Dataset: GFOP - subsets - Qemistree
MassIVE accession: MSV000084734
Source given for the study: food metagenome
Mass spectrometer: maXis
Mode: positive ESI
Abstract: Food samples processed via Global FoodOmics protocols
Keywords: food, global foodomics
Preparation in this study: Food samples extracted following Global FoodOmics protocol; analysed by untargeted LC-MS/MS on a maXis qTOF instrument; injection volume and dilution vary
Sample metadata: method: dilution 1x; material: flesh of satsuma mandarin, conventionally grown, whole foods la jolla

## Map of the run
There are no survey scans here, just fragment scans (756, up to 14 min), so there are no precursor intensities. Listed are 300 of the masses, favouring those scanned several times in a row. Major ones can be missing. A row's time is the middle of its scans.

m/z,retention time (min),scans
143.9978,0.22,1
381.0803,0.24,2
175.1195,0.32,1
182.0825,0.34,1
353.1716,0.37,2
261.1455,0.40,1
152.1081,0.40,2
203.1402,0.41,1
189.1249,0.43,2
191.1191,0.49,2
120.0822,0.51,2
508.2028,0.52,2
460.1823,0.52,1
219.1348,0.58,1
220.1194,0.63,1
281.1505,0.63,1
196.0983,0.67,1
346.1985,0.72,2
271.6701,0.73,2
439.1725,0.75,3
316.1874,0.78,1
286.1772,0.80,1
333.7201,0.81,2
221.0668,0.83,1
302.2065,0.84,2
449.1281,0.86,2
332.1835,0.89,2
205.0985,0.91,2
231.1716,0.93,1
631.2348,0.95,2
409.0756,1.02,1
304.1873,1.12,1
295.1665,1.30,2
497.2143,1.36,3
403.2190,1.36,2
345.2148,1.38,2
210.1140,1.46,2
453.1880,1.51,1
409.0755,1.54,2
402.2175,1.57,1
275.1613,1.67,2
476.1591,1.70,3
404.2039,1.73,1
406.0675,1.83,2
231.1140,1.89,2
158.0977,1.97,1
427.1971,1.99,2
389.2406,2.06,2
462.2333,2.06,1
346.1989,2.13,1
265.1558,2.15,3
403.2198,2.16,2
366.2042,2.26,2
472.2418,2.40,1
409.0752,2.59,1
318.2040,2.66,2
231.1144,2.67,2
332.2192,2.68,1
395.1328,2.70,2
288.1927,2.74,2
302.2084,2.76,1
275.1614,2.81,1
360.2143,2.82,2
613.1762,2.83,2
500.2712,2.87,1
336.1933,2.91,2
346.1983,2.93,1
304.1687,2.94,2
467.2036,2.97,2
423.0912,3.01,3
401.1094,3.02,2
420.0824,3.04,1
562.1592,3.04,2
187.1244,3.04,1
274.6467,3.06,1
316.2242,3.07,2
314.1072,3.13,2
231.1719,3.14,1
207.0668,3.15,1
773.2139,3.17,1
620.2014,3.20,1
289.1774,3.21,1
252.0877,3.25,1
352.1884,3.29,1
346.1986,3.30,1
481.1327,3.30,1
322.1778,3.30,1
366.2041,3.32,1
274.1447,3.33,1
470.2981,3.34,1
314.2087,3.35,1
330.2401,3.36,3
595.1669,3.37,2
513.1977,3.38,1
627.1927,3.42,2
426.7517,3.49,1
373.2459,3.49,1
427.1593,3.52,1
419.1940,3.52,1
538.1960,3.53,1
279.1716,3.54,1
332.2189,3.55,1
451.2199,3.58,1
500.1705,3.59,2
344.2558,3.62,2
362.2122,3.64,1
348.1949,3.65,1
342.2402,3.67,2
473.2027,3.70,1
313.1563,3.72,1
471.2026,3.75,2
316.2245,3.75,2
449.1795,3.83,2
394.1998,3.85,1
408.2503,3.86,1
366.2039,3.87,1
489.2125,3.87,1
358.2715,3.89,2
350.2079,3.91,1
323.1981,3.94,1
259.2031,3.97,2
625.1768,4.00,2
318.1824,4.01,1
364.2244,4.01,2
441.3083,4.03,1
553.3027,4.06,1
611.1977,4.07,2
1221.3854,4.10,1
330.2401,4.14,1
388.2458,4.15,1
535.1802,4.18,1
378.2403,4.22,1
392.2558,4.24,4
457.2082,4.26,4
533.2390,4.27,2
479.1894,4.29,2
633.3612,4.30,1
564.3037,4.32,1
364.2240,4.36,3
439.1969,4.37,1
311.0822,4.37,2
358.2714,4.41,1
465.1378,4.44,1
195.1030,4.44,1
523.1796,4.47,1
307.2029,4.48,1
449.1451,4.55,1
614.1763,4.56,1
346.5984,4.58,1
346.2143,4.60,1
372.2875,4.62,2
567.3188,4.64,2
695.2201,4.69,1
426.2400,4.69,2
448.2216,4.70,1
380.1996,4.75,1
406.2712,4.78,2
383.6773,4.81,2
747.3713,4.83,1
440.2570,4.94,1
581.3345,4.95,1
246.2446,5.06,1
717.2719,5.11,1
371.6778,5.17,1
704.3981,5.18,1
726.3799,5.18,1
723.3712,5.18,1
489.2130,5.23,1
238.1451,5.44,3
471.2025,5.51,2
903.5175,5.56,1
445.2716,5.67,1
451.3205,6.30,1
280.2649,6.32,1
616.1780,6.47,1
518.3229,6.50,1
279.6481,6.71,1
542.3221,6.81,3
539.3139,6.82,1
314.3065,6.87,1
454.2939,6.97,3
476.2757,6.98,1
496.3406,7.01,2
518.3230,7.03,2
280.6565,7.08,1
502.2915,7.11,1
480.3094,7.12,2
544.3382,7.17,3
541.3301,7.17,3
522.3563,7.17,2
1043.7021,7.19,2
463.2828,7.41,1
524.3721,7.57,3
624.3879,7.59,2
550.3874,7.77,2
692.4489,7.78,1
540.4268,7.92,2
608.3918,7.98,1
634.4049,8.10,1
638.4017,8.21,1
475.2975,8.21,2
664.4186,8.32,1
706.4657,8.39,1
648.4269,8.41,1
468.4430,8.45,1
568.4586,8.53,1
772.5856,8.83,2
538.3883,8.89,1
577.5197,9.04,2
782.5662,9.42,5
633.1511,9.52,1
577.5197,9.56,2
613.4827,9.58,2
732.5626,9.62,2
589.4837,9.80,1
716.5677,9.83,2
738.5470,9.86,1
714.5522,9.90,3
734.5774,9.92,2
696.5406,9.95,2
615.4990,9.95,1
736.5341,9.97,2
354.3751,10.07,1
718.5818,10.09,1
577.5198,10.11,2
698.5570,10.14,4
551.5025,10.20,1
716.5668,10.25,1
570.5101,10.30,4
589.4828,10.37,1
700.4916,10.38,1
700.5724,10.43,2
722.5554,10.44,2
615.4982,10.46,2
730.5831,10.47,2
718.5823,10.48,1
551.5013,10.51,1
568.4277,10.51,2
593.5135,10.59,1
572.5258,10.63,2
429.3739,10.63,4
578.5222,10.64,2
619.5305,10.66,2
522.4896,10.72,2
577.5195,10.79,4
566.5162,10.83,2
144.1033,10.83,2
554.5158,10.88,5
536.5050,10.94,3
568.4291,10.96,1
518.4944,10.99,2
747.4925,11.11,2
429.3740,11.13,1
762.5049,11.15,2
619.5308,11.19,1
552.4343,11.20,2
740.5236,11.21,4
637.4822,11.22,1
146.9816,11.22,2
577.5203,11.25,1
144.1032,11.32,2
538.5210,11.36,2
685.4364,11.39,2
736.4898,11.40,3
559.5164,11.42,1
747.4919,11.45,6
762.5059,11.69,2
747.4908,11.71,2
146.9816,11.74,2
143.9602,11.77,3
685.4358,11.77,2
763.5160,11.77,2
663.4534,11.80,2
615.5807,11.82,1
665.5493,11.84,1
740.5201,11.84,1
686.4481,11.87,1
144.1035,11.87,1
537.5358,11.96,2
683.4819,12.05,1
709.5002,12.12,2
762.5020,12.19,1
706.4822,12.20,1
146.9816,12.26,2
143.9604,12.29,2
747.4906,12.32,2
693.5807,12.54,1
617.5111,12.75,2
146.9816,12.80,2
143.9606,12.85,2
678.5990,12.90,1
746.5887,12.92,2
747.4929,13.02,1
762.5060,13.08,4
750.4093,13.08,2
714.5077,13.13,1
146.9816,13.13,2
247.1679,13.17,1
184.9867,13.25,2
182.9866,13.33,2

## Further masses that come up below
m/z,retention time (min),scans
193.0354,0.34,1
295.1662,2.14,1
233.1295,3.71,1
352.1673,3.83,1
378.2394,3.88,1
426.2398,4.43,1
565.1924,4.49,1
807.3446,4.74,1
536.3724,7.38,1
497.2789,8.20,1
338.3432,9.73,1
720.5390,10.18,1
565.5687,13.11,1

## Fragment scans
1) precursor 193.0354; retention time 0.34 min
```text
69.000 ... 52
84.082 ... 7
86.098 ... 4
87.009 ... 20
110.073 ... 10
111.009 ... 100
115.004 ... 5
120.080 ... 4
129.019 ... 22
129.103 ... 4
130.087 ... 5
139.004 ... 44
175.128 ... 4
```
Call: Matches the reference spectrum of Citric acid. Formula C6H8O7, ion [M+H]+, structure O=C(O)CC(O)(CC(=O)O)C(=O)O.
Annotated peaks:
- 129.019 C5H5O4+ (loss of CH2O2 + H2O)
- 115.004 C4H3O4+ (loss of C2H6O3)
- 111.009 C5H3O3+
- 87.009 C3H3O3+

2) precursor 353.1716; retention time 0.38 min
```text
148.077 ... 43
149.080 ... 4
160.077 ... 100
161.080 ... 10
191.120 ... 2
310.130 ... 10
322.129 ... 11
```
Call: [M+H]+ of C17H24N2O6; a weak lead is CNCCc1c[nH]c2ccc(OC3OC(CO)C(O)C(O)C3O)cc12 or something close to it.
Annotated peaks:
- 322.129 C16H20NO6+ (loss of CH5N)
- 310.130 C15H20NO6+ (loss of C2H5N)
- 160.077 C10H10NO+
- 148.077 C9H10NO+

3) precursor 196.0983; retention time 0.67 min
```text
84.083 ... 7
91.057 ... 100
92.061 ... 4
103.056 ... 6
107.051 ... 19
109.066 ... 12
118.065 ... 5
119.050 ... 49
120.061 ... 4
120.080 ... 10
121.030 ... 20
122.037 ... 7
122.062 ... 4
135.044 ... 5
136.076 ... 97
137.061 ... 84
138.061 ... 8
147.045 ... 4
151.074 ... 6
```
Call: [M+H]+ of Tyrosine methyl ester (C10H13NO3); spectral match. COC(=O)C(N)Cc1ccc(O)cc1.
Annotated peaks:
- 147.045 C9H7O2+
- 137.061 C8H9O2+ (loss of C2H5NO)
- 136.076 C8H10NO+ tyrosine immonium
- 121.030 C7H5O2+ (loss of C3H9NO)
- 119.050 C8H7O+ (loss of C2H7NO2)
- 118.065 C8H8N+ (loss of C2H6O3)
- 109.066 C7H9O+ from *Cc1ccc(O)cc1
- 107.051 C7H7O+ hydroxybenzyl

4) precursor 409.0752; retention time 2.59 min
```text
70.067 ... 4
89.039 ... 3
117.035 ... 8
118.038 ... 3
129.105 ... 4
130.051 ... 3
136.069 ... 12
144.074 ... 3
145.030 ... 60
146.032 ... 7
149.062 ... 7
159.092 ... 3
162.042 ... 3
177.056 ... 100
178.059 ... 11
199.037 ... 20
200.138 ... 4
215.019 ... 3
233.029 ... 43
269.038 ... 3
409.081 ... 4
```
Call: [M+Na]+ of C16H18O11: O-Feruloylgalactaric acid, COc1cc(C=CC(=O)OC(C(=O)O)C(O)C(O)C(O)C(=O)O)ccc1O, or an isomer much like it.
Annotated peaks:
- 409.081 precursor
- 199.037 C10H8NaO3+
- 177.056 C10H9O3+
- 149.062 C9H9O2+
- 145.030 C9H5O2+
- 117.035 C8H5O+
Structure candidates for C16H18O11 [M+Na]+, most likely first:
- 0.42 O-Feruloylgalactaric acid, COc1cc(C=CC(=O)OC(C(=O)O)C(O)C(O)C(O)C(=O)O)ccc1O
- 0.58 not listed

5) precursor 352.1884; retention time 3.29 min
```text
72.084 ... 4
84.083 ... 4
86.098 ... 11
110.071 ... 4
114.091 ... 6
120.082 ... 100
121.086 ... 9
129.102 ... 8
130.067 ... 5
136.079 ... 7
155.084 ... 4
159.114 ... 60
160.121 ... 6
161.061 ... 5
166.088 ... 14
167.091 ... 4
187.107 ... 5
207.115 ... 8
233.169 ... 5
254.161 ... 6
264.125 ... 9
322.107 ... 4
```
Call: [M+H]+ of C17H25N3O5; a weak lead is Ser-Val-Phe, CC(C)C(NC(=O)C(N)CO)C(=O)NC(Cc1ccccc1)C(=O)O or something close to it.
Annotated peaks:
- 264.125 C14H18NO4+ (loss of C3H8N2O)
- 233.169 C14H21N2O+
- 207.115 C11H15N2O2+
- 166.088 C9H12NO2+
- 161.061 C10H9O2+
- 159.114 C7H15N2O2+
- 130.067 C9H8N+
- 129.102 C6H13N2O+
- 120.082 C8H10N+
- 114.091 C6H12NO+
- 86.098 C5H12N+
- 84.083 C5H10N+

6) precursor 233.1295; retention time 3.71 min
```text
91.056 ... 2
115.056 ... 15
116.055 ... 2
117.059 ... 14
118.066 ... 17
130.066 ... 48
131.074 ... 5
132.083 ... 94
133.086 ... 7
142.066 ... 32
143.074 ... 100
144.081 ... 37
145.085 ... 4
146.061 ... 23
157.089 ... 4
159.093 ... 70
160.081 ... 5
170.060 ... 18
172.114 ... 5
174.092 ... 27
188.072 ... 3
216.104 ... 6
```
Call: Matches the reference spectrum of Tryptophan ethyl ester. Formula C13H16N2O2, ion [M+H]+, structure CCOC(=O)C(N)Cc1c[nH]c2ccccc12.
Annotated peaks:
- 216.104 C13H14NO2+ (loss of NH3)
- 188.072 C11H10NO2+ (loss of C2H7N)
- 174.092 C11H12NO+ (loss of C2H5NO)
- 172.114 C12H14N+ (loss of CH3NO2)
- 170.060 C11H8NO+
- 159.093 C10H11N2+ tryptophan immonium
- 146.061 C9H8NO+ (loss of C4H9NO)
- 144.081 C10H10N+ (loss of C3H7NO2)
- 142.066 C10H8N+ (loss of C3H9NO2)
- 132.083 C9H10N+ from *Cc1c[nH]c2ccccc12
- 130.066 C9H8N+ indolylmethyl (quinolinium)
- 118.066 C8H8N+ from *c1c[nH]c2ccccc12
- 115.056 C9H7+
- 91.056 C7H7+

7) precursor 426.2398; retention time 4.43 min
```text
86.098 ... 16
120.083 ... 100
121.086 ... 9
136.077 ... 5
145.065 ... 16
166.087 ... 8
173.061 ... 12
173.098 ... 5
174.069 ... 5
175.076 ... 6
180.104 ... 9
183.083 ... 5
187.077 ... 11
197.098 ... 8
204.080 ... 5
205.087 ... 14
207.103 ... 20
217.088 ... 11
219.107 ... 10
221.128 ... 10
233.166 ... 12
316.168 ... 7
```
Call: [M+H]+ of C24H31N3O4; a weak lead is Leu-Phe-Phe, CC(C)CC(N)C(=O)NC(Cc1ccccc1)C(=O)NC(Cc1ccccc1)C(=O)O or something close to it.
Annotated peaks:
- 316.168 C17H22N3O3+
- 233.166 C14H21N2O+
- 221.128 C12H17N2O2+
- 217.088 C13H13O3+
- 207.103 C12H15O3+
- 205.087 C12H13O3+
- 197.098 C14H13O+
- 187.077 C12H11O2+
- 183.083 C13H11O+
- 180.104 C10H14NO2+
- 175.076 C11H11O2+
- 173.098 C12H13O+
- 173.061 C11H9O2+
- 166.087 C9H12NO2+
- 145.065 C10H9O+
- 136.077 C8H10NO+
- 120.083 C8H10N+
- 86.098 C5H12N+
Structure candidates for C24H31N3O4 [M+H]+, most likely first:
- 0.23 Leu-Phe-Phe, CC(C)CC(N)C(=O)NC(Cc1ccccc1)C(=O)NC(Cc1ccccc1)C(=O)O
- 0.18 Phe-Leu-Phe, CC(C)CC(NC(=O)C(N)Cc1ccccc1)C(=O)NC(Cc1ccccc1)C(=O)O
- 0.11 Phe-Phe-Leu, CC(C)CC(NC(=O)C(Cc1ccccc1)NC(=O)C(N)Cc1ccccc1)C(=O)O
- 0.04 Phe-Phe-Ile, CCC(C)C(NC(=O)C(Cc1ccccc1)NC(=O)C(N)Cc1ccccc1)C(=O)O
- 0.04 Phe-Ile-Phe, CCC(C)C(NC(=O)C(N)Cc1ccccc1)C(=O)NC(Cc1ccccc1)C(=O)O
- 0.40 not listed

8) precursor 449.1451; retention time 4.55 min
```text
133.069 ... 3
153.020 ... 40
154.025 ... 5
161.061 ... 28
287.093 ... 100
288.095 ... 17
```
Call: Likely Isosakuranin, COc1ccc(C2CC(=O)c3c(O)cc(OC4OC(CO)C(O)C(O)C4O)cc3O2)cc1 or a close isomer (C22H24O10, [M+H]+).
Annotated peaks:
- 287.093 C16H15O5+
- 161.061 C10H9O2+
- 153.020 C7H5O4+
Structure candidates for C22H24O10 [M+H]+, most likely first:
- 0.10 Isosakuranin, COc1ccc(C2CC(=O)c3c(O)cc(OC4OC(CO)C(O)C(O)C4O)cc3O2)cc1
- 0.90 not listed

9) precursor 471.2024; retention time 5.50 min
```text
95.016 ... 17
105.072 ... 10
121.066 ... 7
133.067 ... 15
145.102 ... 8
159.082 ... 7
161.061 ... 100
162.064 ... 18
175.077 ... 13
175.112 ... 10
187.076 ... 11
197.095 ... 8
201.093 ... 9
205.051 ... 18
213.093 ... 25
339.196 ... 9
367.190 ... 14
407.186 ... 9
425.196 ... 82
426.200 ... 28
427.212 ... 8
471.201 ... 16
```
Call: Level 3: C26H30O8 | [M+H]+ | Limonin or isomer | C1C(=O)C2(C)C(CCC3(C)C(c4ccoc4)OC(=O)C4OC432)C23COC(=O)CC2OC(C)(C)C13.
Annotated peaks:
- 471.201 precursor
- 427.212 C25H31O6+ (loss of CO2)
- 425.196 C25H29O6+ (loss of CH2O2)
- 407.186 C25H27O5+ (loss of CH2O2 + H2O)
- 367.190 C23H27O4+
- 339.196 C22H27O3+
- 213.093 C14H13O2+
- 205.051 C11H9O4+
- 187.076 C12H11O2+
- 175.112 C12H15O+
- 175.077 C11H11O2+
- 161.061 C10H9O2+
- 159.082 C11H11O+
- 145.102 C11H13+
- 133.067 C9H9O+
- 121.066 C8H9O+

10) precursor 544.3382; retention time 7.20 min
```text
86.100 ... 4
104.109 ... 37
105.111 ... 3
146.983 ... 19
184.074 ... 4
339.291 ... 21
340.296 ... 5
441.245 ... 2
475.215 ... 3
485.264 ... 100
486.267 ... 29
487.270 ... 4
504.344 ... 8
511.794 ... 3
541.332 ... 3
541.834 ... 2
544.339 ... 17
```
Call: Tentative: LPC 18:1 (C26H52NO7P, [M+Na]+).
Annotated peaks:
- 544.339 precursor
- 485.264 C23H43NaO7P+ (loss of C3H9N)
- 146.983 C2H5NaO4P+
- 104.109 C5H14NO+

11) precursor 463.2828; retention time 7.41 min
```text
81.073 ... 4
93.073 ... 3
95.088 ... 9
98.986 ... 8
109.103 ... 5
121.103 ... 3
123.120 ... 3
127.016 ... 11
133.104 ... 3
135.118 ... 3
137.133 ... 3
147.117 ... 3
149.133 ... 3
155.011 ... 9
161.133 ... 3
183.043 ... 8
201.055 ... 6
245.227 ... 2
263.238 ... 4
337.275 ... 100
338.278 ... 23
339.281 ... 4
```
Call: [M+H]+ of C23H43O7P; a weak lead is CCCCCC=CCC=CCCCCCCCC(=O)OCC(O)COP(=O)(O)OCC or something close to it.
Annotated peaks:
- 337.275 C21H37O3+
- 263.238 C18H31O+
- 183.043 C5H12O5P+
- 155.011 C3H8O5P+
- 127.016 C2H8O4P+
- 109.103 C8H13+
- 98.986 H4O4P+
- 95.088 C7H11+
Structure candidates for C23H43O7P [M+H]+, most likely first:
- 0.41 CCCCCC=CCC=CCCCCCCCC(=O)OCC(O)COP(=O)(O)OCC
- 0.05 CCCCCC=CCC=CCCCCCCCC(=O)OC(CO)COP(=O)(O)OCC (in silico)
- 0.54 not listed

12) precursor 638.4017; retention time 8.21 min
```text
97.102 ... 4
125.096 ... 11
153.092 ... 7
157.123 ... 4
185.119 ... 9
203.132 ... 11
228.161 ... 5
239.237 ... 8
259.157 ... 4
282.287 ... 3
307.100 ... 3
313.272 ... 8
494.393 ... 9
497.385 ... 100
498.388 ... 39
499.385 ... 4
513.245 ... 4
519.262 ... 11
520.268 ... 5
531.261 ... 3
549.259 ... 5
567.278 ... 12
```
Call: A weak lead: PE 26:1;O2, C31H60NO10P, [M+H]+.
Annotated peaks:
- 497.385 C29H53O6+
- 239.237 C16H31O+
- 228.161 C12H22NO3+
- 185.119 C10H17O3+
- 153.092 C9H13O2+
- 125.096 C8H13O+

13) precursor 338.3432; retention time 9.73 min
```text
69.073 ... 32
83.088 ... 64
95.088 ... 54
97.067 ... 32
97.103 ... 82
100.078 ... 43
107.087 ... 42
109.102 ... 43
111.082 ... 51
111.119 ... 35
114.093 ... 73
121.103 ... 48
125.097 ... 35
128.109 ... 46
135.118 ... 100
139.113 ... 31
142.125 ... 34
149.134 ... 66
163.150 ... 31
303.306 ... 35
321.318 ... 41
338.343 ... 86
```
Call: A weak lead: FA 22:1 amide, C22H43NO, [M+H]+.
Annotated peaks:
- 338.343 precursor
- 321.318 C22H41O+ (loss of NH3)
- 303.306 C22H39+ (loss of H2O + NH3)
- 163.150 C12H19+
- 149.134 C11H17+
- 142.125 C8H16NO+
- 139.113 C9H15O+
- 135.118 C10H15+
- 128.109 C7H14NO+
- 125.097 C8H13O+
- 121.103 C9H13+
- 114.093 C6H12NO+
- 111.119 C8H15+
- 111.082 C7H11O+
- 109.102 C8H13+
- 107.087 C8H11+
- 100.078 C5H10NO+
- 97.103 C7H13+
- 97.067 C6H9O+
- 95.088 C7H11+

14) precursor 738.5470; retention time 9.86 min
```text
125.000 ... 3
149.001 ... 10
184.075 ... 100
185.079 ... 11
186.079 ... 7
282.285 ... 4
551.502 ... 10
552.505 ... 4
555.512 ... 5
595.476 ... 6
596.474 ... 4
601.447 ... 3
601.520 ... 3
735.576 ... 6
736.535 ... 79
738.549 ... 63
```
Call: ether phosphatidylcholine; PC O-34:5; C42H76NO7P; [M+H]+.
Annotated peaks:
- 738.549 precursor
- 596.474 C31H67NO7P+
- 184.075 C5H15NO4P+
- 149.001 C4H6O4P+

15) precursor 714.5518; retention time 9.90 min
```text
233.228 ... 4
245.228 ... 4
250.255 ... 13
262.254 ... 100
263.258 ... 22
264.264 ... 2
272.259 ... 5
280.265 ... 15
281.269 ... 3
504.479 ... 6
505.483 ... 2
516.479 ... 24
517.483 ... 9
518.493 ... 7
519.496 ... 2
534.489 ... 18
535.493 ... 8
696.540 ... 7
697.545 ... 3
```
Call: A weak lead: HexCer 34:2;O3, C40H75NO9, [M+H]+.
Annotated peaks:
- 696.540 C40H74NO8+ (loss of H2O)
- 534.489 C34H64NO3+
- 518.493 C34H64NO2+
- 516.479 C34H62NO2+
- 504.479 C33H62NO2+
- 280.265 C18H34NO+
- 272.259 C16H34NO2+
- 262.254 C18H32N+
- 250.255 C17H32N+
- 233.228 C17H29+

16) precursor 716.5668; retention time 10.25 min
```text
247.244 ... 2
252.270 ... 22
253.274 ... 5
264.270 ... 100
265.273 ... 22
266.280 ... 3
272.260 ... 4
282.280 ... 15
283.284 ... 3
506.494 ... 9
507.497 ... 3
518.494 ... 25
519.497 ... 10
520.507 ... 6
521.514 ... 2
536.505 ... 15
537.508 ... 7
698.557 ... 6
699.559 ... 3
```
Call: C40H77NO9, seen as [M+H]+: HexCer 34:1;O3.
Annotated peaks:
- 698.557 C40H76NO8+ (loss of H2O)
- 536.505 C34H66NO3+
- 506.494 C33H64NO2+
- 282.280 C18H36NO+
- 272.260 C16H34NO2+
- 264.270 C18H34N+
- 252.270 C17H34N+
- 247.244 C18H31+

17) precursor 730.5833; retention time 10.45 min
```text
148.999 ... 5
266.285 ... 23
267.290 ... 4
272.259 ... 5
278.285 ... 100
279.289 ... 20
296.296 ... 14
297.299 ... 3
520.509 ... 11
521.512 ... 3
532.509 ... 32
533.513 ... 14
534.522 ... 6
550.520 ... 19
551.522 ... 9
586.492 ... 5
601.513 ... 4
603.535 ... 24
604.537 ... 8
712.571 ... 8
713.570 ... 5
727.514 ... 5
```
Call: Likely the lipid HexCer 35:1;O3 (C41H79NO9, [M+H]+).
Annotated peaks:
- 712.571 C41H78NO8+ (loss of H2O)
- 603.535 C39H71O4+
- 601.513 C35H69O7+
- 550.520 C35H68NO3+
- 532.509 C35H66NO2+
- 520.509 C34H66NO2+
- 296.296 C19H38NO+
- 278.285 C19H36N+
- 272.259 C16H34NO2+
- 266.285 C18H36N+

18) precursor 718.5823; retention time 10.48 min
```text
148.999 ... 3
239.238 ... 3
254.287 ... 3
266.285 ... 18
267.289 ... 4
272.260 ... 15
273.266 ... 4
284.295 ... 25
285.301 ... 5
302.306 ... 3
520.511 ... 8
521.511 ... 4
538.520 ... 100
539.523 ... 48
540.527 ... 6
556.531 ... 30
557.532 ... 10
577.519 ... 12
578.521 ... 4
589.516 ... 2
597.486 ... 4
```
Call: A weak lead: HexCer 34:0;O3, C40H79NO9, [M+H]+.
Annotated peaks:
- 577.519 C37H69O4+
- 556.531 C34H70NO4+
- 538.520 C34H68NO3+
- 521.511 C38H65+
- 520.511 C34H66NO2+
- 284.295 C18H38NO+
- 272.260 C16H34NO2+
- 266.285 C18H36N+

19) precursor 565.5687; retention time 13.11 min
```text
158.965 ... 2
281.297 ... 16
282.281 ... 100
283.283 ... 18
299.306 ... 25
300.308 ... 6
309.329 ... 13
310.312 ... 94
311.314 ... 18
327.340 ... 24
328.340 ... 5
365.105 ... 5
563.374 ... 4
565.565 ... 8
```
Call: [M+H]+ of C36H72N2O2; a weak lead is N-[2-(hexadecanoylamino)ethyl]octadecanamide, CCCCCCCCCCCCCCCCCC(=O)NCCNC(=O)CCCCCCCCCCCCCCC or something close to it. Class: Fatty Acyls.
Annotated peaks:
- 565.565 precursor
- 327.340 C20H43N2O+
- 310.312 C20H40NO+
- 309.329 C20H41N2+
- 299.306 C18H39N2O+
- 282.281 C18H36NO+
- 281.297 C18H37N2+

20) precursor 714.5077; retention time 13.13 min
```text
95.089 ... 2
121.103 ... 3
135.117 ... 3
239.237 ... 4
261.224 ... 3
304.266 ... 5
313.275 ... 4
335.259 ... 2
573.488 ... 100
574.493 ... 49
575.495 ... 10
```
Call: [M+H]+ of PE 34:3, C39H72NO8P (rule-based lipid annotation). Only the total of carbons and double bonds is known.
Annotated peaks:
- 573.488 C37H65O4+
- 304.266 C20H34NO+
- 239.237 C16H31O+

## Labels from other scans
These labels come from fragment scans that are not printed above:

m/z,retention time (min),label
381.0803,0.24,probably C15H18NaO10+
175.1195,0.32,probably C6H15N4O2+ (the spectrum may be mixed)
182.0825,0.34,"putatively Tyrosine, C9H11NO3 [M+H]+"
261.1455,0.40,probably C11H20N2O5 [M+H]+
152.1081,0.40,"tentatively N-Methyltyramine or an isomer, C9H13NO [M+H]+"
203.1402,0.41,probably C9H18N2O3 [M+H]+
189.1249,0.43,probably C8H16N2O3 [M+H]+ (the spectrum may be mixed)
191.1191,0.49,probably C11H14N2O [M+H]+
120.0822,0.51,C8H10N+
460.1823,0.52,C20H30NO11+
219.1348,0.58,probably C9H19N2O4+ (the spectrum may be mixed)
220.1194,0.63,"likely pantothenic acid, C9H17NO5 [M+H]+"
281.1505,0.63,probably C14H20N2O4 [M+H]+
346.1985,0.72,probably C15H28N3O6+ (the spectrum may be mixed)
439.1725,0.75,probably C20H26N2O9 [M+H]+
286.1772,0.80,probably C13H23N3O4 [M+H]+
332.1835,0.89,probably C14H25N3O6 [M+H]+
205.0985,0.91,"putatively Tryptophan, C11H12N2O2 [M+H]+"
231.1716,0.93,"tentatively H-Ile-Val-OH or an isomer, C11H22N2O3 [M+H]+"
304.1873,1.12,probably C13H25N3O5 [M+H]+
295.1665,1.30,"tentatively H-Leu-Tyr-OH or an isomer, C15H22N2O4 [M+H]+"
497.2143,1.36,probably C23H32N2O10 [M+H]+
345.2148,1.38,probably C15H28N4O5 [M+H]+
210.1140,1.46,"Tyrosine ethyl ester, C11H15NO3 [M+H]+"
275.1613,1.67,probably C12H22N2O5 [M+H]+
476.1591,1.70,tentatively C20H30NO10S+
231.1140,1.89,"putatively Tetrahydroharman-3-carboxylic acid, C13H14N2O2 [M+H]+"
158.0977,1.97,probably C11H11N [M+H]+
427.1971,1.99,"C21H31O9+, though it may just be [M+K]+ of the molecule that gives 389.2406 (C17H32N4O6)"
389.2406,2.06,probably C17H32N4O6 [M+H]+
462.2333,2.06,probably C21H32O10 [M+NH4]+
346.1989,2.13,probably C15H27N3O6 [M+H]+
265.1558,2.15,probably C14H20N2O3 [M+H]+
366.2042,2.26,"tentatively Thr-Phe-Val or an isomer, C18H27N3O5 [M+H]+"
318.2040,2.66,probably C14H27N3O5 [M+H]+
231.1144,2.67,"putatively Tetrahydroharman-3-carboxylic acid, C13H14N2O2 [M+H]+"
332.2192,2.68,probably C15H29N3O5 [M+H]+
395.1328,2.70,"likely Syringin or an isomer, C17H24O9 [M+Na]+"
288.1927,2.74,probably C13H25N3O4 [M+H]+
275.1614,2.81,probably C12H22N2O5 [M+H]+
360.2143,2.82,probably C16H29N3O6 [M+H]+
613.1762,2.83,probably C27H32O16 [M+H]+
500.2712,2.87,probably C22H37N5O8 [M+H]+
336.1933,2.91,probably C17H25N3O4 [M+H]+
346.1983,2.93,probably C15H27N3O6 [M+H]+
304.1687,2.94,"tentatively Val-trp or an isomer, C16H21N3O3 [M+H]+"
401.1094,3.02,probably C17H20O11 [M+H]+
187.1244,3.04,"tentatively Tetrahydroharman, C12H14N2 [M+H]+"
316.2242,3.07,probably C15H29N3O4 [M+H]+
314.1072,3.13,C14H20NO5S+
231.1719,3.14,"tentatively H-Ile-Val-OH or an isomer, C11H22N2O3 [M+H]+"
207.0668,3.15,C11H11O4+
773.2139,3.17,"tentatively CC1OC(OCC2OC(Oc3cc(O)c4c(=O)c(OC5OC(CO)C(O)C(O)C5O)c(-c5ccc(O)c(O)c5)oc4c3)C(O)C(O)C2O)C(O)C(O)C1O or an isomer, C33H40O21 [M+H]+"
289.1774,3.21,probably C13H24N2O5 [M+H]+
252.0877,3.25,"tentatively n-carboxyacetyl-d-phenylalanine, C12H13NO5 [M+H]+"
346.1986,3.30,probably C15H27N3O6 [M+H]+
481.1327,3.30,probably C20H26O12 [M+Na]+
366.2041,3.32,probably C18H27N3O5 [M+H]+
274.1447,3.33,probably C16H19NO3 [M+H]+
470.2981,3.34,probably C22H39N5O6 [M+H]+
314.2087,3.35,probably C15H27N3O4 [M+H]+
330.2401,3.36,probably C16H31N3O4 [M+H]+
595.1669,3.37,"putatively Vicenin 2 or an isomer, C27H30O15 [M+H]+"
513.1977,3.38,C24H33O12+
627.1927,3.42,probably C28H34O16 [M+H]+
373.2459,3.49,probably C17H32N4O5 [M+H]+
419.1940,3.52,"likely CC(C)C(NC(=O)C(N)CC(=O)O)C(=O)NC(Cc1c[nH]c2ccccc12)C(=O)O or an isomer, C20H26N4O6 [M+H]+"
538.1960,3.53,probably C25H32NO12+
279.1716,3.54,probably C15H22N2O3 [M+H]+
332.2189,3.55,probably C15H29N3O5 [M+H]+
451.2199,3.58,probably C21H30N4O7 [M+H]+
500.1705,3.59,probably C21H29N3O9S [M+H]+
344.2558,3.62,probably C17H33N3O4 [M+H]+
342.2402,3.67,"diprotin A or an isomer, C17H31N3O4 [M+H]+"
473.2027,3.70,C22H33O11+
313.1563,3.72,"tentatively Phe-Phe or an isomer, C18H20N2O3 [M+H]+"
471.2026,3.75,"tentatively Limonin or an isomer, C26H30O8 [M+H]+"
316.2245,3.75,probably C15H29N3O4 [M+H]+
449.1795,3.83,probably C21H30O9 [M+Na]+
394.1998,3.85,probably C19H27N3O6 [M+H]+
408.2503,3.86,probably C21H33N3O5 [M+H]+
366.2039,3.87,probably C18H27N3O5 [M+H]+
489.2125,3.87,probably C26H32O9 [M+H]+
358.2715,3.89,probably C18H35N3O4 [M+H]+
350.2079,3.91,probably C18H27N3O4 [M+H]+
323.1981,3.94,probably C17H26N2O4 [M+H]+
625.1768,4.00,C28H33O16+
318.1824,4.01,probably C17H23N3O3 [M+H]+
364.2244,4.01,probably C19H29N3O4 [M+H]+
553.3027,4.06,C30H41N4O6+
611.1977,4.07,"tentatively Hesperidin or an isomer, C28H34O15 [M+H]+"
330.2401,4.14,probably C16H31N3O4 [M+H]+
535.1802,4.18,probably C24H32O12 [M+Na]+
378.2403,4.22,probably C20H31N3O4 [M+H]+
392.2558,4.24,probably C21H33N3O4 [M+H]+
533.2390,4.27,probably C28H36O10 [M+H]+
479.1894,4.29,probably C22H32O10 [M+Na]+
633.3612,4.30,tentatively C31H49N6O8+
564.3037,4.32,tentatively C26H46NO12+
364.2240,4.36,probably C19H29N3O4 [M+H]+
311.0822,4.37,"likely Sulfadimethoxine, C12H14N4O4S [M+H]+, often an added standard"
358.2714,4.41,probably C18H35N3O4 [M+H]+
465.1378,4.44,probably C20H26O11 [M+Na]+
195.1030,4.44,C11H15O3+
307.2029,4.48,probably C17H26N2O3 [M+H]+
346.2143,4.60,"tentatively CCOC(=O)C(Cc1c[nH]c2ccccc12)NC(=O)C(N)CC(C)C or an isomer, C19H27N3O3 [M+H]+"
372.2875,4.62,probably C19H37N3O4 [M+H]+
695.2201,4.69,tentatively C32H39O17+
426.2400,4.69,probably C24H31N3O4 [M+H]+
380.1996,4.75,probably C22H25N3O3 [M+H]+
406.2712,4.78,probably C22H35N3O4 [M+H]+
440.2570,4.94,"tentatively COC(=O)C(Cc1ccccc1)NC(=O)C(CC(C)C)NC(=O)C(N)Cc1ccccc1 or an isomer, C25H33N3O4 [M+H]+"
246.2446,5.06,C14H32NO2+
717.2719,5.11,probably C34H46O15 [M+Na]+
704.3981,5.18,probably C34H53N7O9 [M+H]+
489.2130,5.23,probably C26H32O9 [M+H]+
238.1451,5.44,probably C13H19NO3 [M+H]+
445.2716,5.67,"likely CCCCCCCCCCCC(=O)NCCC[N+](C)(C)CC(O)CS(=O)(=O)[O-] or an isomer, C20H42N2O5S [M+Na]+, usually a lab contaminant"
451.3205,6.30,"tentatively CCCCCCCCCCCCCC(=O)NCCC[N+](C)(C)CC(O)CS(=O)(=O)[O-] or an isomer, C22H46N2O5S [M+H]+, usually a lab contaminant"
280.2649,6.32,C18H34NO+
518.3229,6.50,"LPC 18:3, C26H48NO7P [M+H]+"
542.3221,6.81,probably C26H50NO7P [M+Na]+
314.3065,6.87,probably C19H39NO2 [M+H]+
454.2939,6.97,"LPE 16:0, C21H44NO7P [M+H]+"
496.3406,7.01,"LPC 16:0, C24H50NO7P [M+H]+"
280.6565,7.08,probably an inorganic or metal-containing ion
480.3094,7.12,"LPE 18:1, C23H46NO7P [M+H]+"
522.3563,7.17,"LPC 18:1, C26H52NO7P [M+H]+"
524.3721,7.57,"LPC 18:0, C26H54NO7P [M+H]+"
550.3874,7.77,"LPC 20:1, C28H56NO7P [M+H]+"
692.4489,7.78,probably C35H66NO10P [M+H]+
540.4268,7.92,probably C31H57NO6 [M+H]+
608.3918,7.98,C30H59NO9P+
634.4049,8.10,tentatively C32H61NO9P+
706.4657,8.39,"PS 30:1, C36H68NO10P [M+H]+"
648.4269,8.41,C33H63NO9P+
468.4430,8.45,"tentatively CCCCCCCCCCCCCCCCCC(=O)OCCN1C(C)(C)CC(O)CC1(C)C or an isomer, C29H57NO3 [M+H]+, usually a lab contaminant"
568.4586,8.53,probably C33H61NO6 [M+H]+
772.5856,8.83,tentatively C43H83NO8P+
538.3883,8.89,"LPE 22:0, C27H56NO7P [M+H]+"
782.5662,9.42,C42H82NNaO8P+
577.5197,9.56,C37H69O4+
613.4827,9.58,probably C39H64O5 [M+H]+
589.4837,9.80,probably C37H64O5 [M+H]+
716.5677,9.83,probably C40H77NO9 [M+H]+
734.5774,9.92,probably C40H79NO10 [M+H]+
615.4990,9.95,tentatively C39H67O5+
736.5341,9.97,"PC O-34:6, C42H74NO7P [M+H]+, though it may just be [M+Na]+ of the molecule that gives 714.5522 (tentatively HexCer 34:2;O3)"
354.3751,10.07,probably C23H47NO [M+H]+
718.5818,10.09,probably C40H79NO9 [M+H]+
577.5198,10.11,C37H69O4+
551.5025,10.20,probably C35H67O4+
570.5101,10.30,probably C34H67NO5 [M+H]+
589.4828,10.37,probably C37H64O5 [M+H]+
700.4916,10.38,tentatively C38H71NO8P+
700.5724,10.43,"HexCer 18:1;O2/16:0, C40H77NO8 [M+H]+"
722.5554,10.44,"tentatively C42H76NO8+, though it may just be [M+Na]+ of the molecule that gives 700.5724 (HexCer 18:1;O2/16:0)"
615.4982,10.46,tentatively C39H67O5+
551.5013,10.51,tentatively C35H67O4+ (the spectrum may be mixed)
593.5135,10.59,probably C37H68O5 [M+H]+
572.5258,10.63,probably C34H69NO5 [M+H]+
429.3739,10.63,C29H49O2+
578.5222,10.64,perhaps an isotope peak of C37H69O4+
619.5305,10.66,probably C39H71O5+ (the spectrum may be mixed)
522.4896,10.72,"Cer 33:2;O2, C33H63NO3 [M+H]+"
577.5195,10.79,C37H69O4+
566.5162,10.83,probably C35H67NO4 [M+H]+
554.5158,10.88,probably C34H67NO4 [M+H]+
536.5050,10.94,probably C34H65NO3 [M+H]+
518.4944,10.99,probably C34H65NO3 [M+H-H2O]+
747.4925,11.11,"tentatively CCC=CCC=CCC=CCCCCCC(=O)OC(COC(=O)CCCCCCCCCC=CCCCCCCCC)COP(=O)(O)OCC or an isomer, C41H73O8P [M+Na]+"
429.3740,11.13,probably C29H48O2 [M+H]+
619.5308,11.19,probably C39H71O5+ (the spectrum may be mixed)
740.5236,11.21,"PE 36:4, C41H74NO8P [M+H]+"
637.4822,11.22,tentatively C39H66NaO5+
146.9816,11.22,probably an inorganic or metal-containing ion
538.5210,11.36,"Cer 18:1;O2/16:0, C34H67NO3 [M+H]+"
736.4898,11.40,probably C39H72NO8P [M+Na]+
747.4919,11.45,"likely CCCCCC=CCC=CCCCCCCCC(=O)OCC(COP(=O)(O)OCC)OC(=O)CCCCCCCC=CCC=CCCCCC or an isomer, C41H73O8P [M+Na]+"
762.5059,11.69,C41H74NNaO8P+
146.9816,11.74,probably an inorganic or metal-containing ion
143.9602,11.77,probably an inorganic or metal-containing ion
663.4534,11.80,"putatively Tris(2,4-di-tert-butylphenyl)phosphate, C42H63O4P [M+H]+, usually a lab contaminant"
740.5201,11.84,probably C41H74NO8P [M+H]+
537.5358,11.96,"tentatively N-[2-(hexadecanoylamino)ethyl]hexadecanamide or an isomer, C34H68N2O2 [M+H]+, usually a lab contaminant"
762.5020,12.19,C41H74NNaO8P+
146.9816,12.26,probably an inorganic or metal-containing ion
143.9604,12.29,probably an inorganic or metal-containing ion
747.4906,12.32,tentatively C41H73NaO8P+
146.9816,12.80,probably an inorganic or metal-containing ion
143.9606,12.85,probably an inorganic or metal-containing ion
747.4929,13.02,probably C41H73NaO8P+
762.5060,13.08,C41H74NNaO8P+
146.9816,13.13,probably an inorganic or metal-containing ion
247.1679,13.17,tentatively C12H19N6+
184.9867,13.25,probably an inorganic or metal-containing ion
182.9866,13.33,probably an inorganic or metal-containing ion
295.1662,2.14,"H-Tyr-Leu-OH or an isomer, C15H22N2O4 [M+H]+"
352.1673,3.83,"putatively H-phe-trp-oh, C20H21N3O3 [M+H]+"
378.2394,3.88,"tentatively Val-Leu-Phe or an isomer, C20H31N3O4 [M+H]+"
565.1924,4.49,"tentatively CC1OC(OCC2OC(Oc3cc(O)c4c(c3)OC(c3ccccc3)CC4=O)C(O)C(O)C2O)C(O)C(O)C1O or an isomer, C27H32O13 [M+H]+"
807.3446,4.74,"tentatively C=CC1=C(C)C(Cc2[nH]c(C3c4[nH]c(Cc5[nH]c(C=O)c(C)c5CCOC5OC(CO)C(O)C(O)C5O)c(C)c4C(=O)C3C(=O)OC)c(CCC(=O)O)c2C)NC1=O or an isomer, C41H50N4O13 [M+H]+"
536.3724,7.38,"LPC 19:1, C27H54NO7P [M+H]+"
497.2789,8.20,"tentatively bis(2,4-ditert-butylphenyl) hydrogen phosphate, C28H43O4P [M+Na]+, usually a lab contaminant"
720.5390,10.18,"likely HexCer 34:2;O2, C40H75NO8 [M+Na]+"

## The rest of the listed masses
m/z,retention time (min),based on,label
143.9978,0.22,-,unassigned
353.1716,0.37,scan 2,"tentatively CNCCc1c[nH]c2ccc(OC3OC(CO)C(O)C(O)C3O)cc12 or an isomer, C17H24N2O6 [M+H]+"
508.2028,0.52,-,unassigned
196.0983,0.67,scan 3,"putatively Tyrosine methyl ester, C10H13NO3 [M+H]+"
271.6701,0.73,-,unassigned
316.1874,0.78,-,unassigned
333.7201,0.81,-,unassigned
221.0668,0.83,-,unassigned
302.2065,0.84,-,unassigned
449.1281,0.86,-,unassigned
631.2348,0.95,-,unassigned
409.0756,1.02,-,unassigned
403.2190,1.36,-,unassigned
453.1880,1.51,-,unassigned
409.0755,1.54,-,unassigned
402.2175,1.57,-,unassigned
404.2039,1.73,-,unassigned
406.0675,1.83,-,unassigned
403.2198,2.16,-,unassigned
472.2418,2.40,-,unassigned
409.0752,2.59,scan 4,"O-Feruloylgalactaric acid or an isomer, C16H18O11 [M+Na]+"
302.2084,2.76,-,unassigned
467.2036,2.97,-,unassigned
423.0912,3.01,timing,probably [M+Na]+ of the molecule that gives 401.1094 (C17H20O11)
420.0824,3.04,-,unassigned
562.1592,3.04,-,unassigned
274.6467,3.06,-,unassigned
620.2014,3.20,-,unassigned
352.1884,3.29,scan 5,"tentatively Ser-Val-Phe or an isomer, C17H25N3O5 [M+H]+"
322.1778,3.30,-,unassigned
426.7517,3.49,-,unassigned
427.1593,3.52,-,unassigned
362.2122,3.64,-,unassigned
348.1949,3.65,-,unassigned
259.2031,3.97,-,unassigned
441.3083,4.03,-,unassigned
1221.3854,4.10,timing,probably [2M+H]+ of the molecule that gives 611.1977 (tentatively Hesperidin or an isomer)
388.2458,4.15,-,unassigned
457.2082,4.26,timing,probably [M+H]+ of the molecule that gives 479.1894 (C22H32O10)
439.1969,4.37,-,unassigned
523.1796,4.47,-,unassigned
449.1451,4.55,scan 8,"likely Isosakuranin or an isomer, C22H24O10 [M+H]+"
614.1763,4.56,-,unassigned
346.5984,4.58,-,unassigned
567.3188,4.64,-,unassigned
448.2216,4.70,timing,probably [M+Na]+ of the molecule that gives 426.2400 (C24H31N3O4)
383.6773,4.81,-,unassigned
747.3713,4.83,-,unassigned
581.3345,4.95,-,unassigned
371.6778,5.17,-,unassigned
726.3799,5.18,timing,probably [M+Na]+ of the molecule that gives 704.3981 (C34H53N7O9)
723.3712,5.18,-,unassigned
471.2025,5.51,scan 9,"tentatively Limonin or an isomer, C26H30O8 [M+H]+"
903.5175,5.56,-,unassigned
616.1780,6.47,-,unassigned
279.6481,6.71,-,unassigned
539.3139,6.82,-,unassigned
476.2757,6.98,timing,probably [M+Na]+ of the molecule that gives 454.2939 (LPE 16:0)
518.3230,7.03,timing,probably [M+Na]+ of the molecule that gives 496.3406 (LPC 16:0)
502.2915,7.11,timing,probably [M+Na]+ of the molecule that gives 480.3094 (LPE 18:1)
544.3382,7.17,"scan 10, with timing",probably [M+Na]+ of the molecule that gives 522.3563 (LPC 18:1)
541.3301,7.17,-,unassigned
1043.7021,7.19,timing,probably [2M+H]+ of the molecule that gives 522.3563 (LPC 18:1)
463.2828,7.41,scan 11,"tentatively CCCCCC=CCC=CCCCCCCCC(=O)OCC(O)COP(=O)(O)OCC or an isomer, C23H43O7P [M+H]+"
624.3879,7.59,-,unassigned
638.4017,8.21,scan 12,"tentatively PE 26:1;O2, C31H60NO10P [M+H]+"
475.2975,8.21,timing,"probably [M+H]+ of the molecule that gives 497.2789 (C28H43O4P), usually a lab contaminant"
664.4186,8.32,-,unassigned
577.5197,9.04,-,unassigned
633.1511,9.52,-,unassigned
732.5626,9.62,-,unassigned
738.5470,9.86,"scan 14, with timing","PC O-34:5, C42H76NO7P [M+H]+, though it may just be [M+Na]+ of the molecule that gives 716.5677 (C40H77NO9)"
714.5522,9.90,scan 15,"tentatively HexCer 34:2;O3, C40H75NO9 [M+H]+"
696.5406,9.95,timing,probably [M+H-H2O]+ of the molecule that gives 714.5522 (tentatively HexCer 34:2;O3)
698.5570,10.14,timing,probably [M+H]+ of the molecule that gives 720.5390 (likely HexCer 34:2;O2)
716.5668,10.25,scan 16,"putatively HexCer 34:1;O3, C40H77NO9 [M+H]+"
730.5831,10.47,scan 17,"likely HexCer 35:1;O3, C41H79NO9 [M+H]+"
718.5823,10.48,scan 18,"tentatively HexCer 34:0;O3, C40H79NO9 [M+H]+"
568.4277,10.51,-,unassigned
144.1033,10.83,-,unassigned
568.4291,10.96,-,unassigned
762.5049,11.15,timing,probably [M+Na]+ of the molecule that gives 740.5236 (PE 36:4)
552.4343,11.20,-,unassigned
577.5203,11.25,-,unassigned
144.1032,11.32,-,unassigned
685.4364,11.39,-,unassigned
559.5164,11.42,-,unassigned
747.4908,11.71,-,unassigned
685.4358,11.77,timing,"probably [M+Na]+ of the molecule that gives 663.4534 (putatively Tris(2,4-di-tert-butylphenyl)phosphate), usually a lab contaminant"
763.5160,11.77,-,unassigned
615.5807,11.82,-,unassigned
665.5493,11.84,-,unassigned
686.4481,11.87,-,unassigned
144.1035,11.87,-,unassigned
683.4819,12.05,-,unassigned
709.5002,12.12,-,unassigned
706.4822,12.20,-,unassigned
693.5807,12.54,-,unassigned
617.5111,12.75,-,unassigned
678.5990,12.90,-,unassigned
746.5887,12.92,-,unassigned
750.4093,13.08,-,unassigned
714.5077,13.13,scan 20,"PE 34:3, C39H72NO8P [M+H]+"
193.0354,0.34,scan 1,"putatively Citric acid, C6H8O7 [M+H]+"
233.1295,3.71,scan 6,"putatively Tryptophan ethyl ester, C13H16N2O2 [M+H]+"
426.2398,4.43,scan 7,"tentatively Leu-Phe-Phe or an isomer, C24H31N3O4 [M+H]+"
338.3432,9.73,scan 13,"tentatively FA 22:1 amide, C22H43NO [M+H]+, usually a lab contaminant"
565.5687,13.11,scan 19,"tentatively N-[2-(hexadecanoylamino)ethyl]octadecanamide or an isomer, C36H72N2O2 [M+H]+, usually a lab contaminant"

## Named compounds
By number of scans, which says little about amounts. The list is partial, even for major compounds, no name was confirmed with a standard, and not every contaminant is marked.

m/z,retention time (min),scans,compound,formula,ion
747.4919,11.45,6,likely CCCCCC=CCC=CCCCCCCCC(=O)OCC(COP(=O)(O)OCC)OC(=O)CCCCCCCC=CCC=CCCCCC or an isomer,C41H73O8P,[M+Na]+
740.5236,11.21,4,PE 36:4,C41H74NO8P,[M+H]+
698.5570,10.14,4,likely HexCer 34:2;O2,C40H75NO8,probably [M+H]+
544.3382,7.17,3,LPC 18:1,C26H52NO7P,probably [M+Na]+
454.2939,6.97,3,LPE 16:0,C21H44NO7P,[M+H]+
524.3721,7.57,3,LPC 18:0,C26H54NO7P,[M+H]+
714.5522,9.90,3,tentatively HexCer 34:2;O3,C40H75NO9,[M+H]+
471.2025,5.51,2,tentatively Limonin or an isomer,C26H30O8,[M+H]+
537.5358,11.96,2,"tentatively N-[2-(hexadecanoylamino)ethyl]hexadecanamide or an isomer, usually a lab contaminant",C34H68N2O2,[M+H]+
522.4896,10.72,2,Cer 33:2;O2,C33H63NO3,[M+H]+
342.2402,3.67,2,diprotin A or an isomer,C17H31N3O4,[M+H]+
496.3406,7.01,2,LPC 16:0,C24H50NO7P,[M+H]+
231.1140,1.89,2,putatively Tetrahydroharman-3-carboxylic acid,C13H14N2O2,[M+H]+
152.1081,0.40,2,tentatively N-Methyltyramine or an isomer,C9H13NO,[M+H]+
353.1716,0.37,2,tentatively CNCCc1c[nH]c2ccc(OC3OC(CO)C(O)C(O)C3O)cc12 or an isomer,C17H24N2O6,[M+H]+
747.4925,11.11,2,tentatively CCC=CCC=CCC=CCCCCCC(=O)OC(COC(=O)CCCCCCCCCC=CCCCCCCCC)COP(=O)(O)OCC or an isomer,C41H73O8P,[M+Na]+
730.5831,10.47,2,likely HexCer 35:1;O3,C41H79NO9,[M+H]+
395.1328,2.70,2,likely Syringin or an isomer,C17H24O9,[M+Na]+
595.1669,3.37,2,putatively Vicenin 2 or an isomer,C27H30O15,[M+H]+
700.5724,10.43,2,HexCer 18:1;O2/16:0,C40H77NO8,[M+H]+
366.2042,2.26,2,tentatively Thr-Phe-Val or an isomer,C18H27N3O5,[M+H]+
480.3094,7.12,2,LPE 18:1,C23H46NO7P,[M+H]+
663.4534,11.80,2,"putatively Tris(2,4-di-tert-butylphenyl)phosphate, usually a lab contaminant",C42H63O4P,[M+H]+
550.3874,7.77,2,LPC 20:1,C28H56NO7P,[M+H]+
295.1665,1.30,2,tentatively H-Leu-Tyr-OH or an isomer,C15H22N2O4,[M+H]+
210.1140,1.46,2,Tyrosine ethyl ester,C11H15NO3,[M+H]+
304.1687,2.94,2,tentatively Val-trp or an isomer,C16H21N3O3,[M+H]+
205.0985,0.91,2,putatively Tryptophan,C11H12N2O2,[M+H]+
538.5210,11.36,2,Cer 18:1;O2/16:0,C34H67NO3,[M+H]+
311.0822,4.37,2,"likely Sulfadimethoxine, often an added standard",C12H14N4O4S,[M+H]+
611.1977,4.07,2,tentatively Hesperidin or an isomer,C28H34O15,[M+H]+
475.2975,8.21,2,"tentatively bis(2,4-ditert-butylphenyl) hydrogen phosphate, usually a lab contaminant",C28H43O4P,probably [M+H]+
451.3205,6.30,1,"tentatively CCCCCCCCCCCCCC(=O)NCCC[N+](C)(C)CC(O)CS(=O)(=O)[O-] or an isomer, usually a lab contaminant",C22H46N2O5S,[M+H]+
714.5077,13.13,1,PE 34:3,C39H72NO8P,[M+H]+
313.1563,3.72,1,tentatively Phe-Phe or an isomer,C18H20N2O3,[M+H]+
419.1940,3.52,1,likely CC(C)C(NC(=O)C(N)CC(=O)O)C(=O)NC(Cc1c[nH]c2ccccc12)C(=O)O or an isomer,C20H26N4O6,[M+H]+
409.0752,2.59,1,O-Feruloylgalactaric acid or an isomer,C16H18O11,[M+Na]+
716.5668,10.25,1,putatively HexCer 34:1;O3,C40H77NO9,[M+H]+
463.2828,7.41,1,tentatively CCCCCC=CCC=CCCCCCCCC(=O)OCC(O)COP(=O)(O)OCC or an isomer,C23H43O7P,[M+H]+
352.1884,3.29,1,tentatively Ser-Val-Phe or an isomer,C17H25N3O5,[M+H]+
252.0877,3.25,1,tentatively n-carboxyacetyl-d-phenylalanine,C12H13NO5,[M+H]+
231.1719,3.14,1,tentatively H-Ile-Val-OH or an isomer,C11H22N2O3,[M+H]+
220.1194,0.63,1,likely pantothenic acid,C9H17NO5,[M+H]+
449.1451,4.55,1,likely Isosakuranin or an isomer,C22H24O10,[M+H]+
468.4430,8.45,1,"tentatively CCCCCCCCCCCCCCCCCC(=O)OCCN1C(C)(C)CC(O)CC1(C)C or an isomer, usually a lab contaminant",C29H57NO3,[M+H]+
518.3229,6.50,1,LPC 18:3,C26H48NO7P,[M+H]+
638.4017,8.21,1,tentatively PE 26:1;O2,C31H60NO10P,[M+H]+
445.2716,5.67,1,"likely CCCCCCCCCCCC(=O)NCCC[N+](C)(C)CC(O)CS(=O)(=O)[O-] or an isomer, usually a lab contaminant",C20H42N2O5S,[M+Na]+
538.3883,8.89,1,LPE 22:0,C27H56NO7P,[M+H]+
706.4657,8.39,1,PS 30:1,C36H68NO10P,[M+H]+
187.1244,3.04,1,tentatively Tetrahydroharman,C12H14N2,[M+H]+
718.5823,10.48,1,tentatively HexCer 34:0;O3,C40H79NO9,[M+H]+
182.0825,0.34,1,putatively Tyrosine,C9H11NO3,[M+H]+
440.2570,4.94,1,tentatively COC(=O)C(Cc1ccccc1)NC(=O)C(CC(C)C)NC(=O)C(N)Cc1ccccc1 or an isomer,C25H33N3O4,[M+H]+
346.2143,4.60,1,tentatively CCOC(=O)C(Cc1c[nH]c2ccccc12)NC(=O)C(N)CC(C)C or an isomer,C19H27N3O3,[M+H]+
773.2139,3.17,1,tentatively CC1OC(OCC2OC(Oc3cc(O)c4c(=O)c(OC5OC(CO)C(O)C(O)C5O)c(-c5ccc(O)c(O)c5)oc4c3)C(O)C(O)C2O)C(O)C(O)C1O or an isomer,C33H40O21,[M+H]+
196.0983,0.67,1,putatively Tyrosine methyl ester,C10H13NO3,[M+H]+
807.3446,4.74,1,tentatively C=CC1=C(C)C(Cc2[nH]c(C3c4[nH]c(Cc5[nH]c(C=O)c(C)c5CCOC5OC(CO)C(O)C(O)C5O)c(C)c4C(=O)C3C(=O)OC)c(CCC(=O)O)c2C)NC1=O or an isomer,C41H50N4O13,[M+H]+
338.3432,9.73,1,"tentatively FA 22:1 amide, usually a lab contaminant",C22H43NO,[M+H]+
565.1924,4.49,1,tentatively CC1OC(OCC2OC(Oc3cc(O)c4c(c3)OC(c3ccccc3)CC4=O)C(O)C(O)C2O)C(O)C(O)C1O or an isomer,C27H32O13,[M+H]+
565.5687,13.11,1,"tentatively N-[2-(hexadecanoylamino)ethyl]octadecanamide or an isomer, usually a lab contaminant",C36H72N2O2,[M+H]+
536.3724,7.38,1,LPC 19:1,C27H54NO7P,[M+H]+
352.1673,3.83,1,putatively H-phe-trp-oh,C20H21N3O3,[M+H]+
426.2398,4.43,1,tentatively Leu-Phe-Phe or an isomer,C24H31N3O4,[M+H]+
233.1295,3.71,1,putatively Tryptophan ethyl ester,C13H16N2O2,[M+H]+
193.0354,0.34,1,putatively Citric acid,C6H8O7,[M+H]+
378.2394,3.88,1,tentatively Val-Leu-Phe or an isomer,C20H31N3O4,[M+H]+
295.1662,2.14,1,H-Tyr-Leu-OH or an isomer,C15H22N2O4,[M+H]+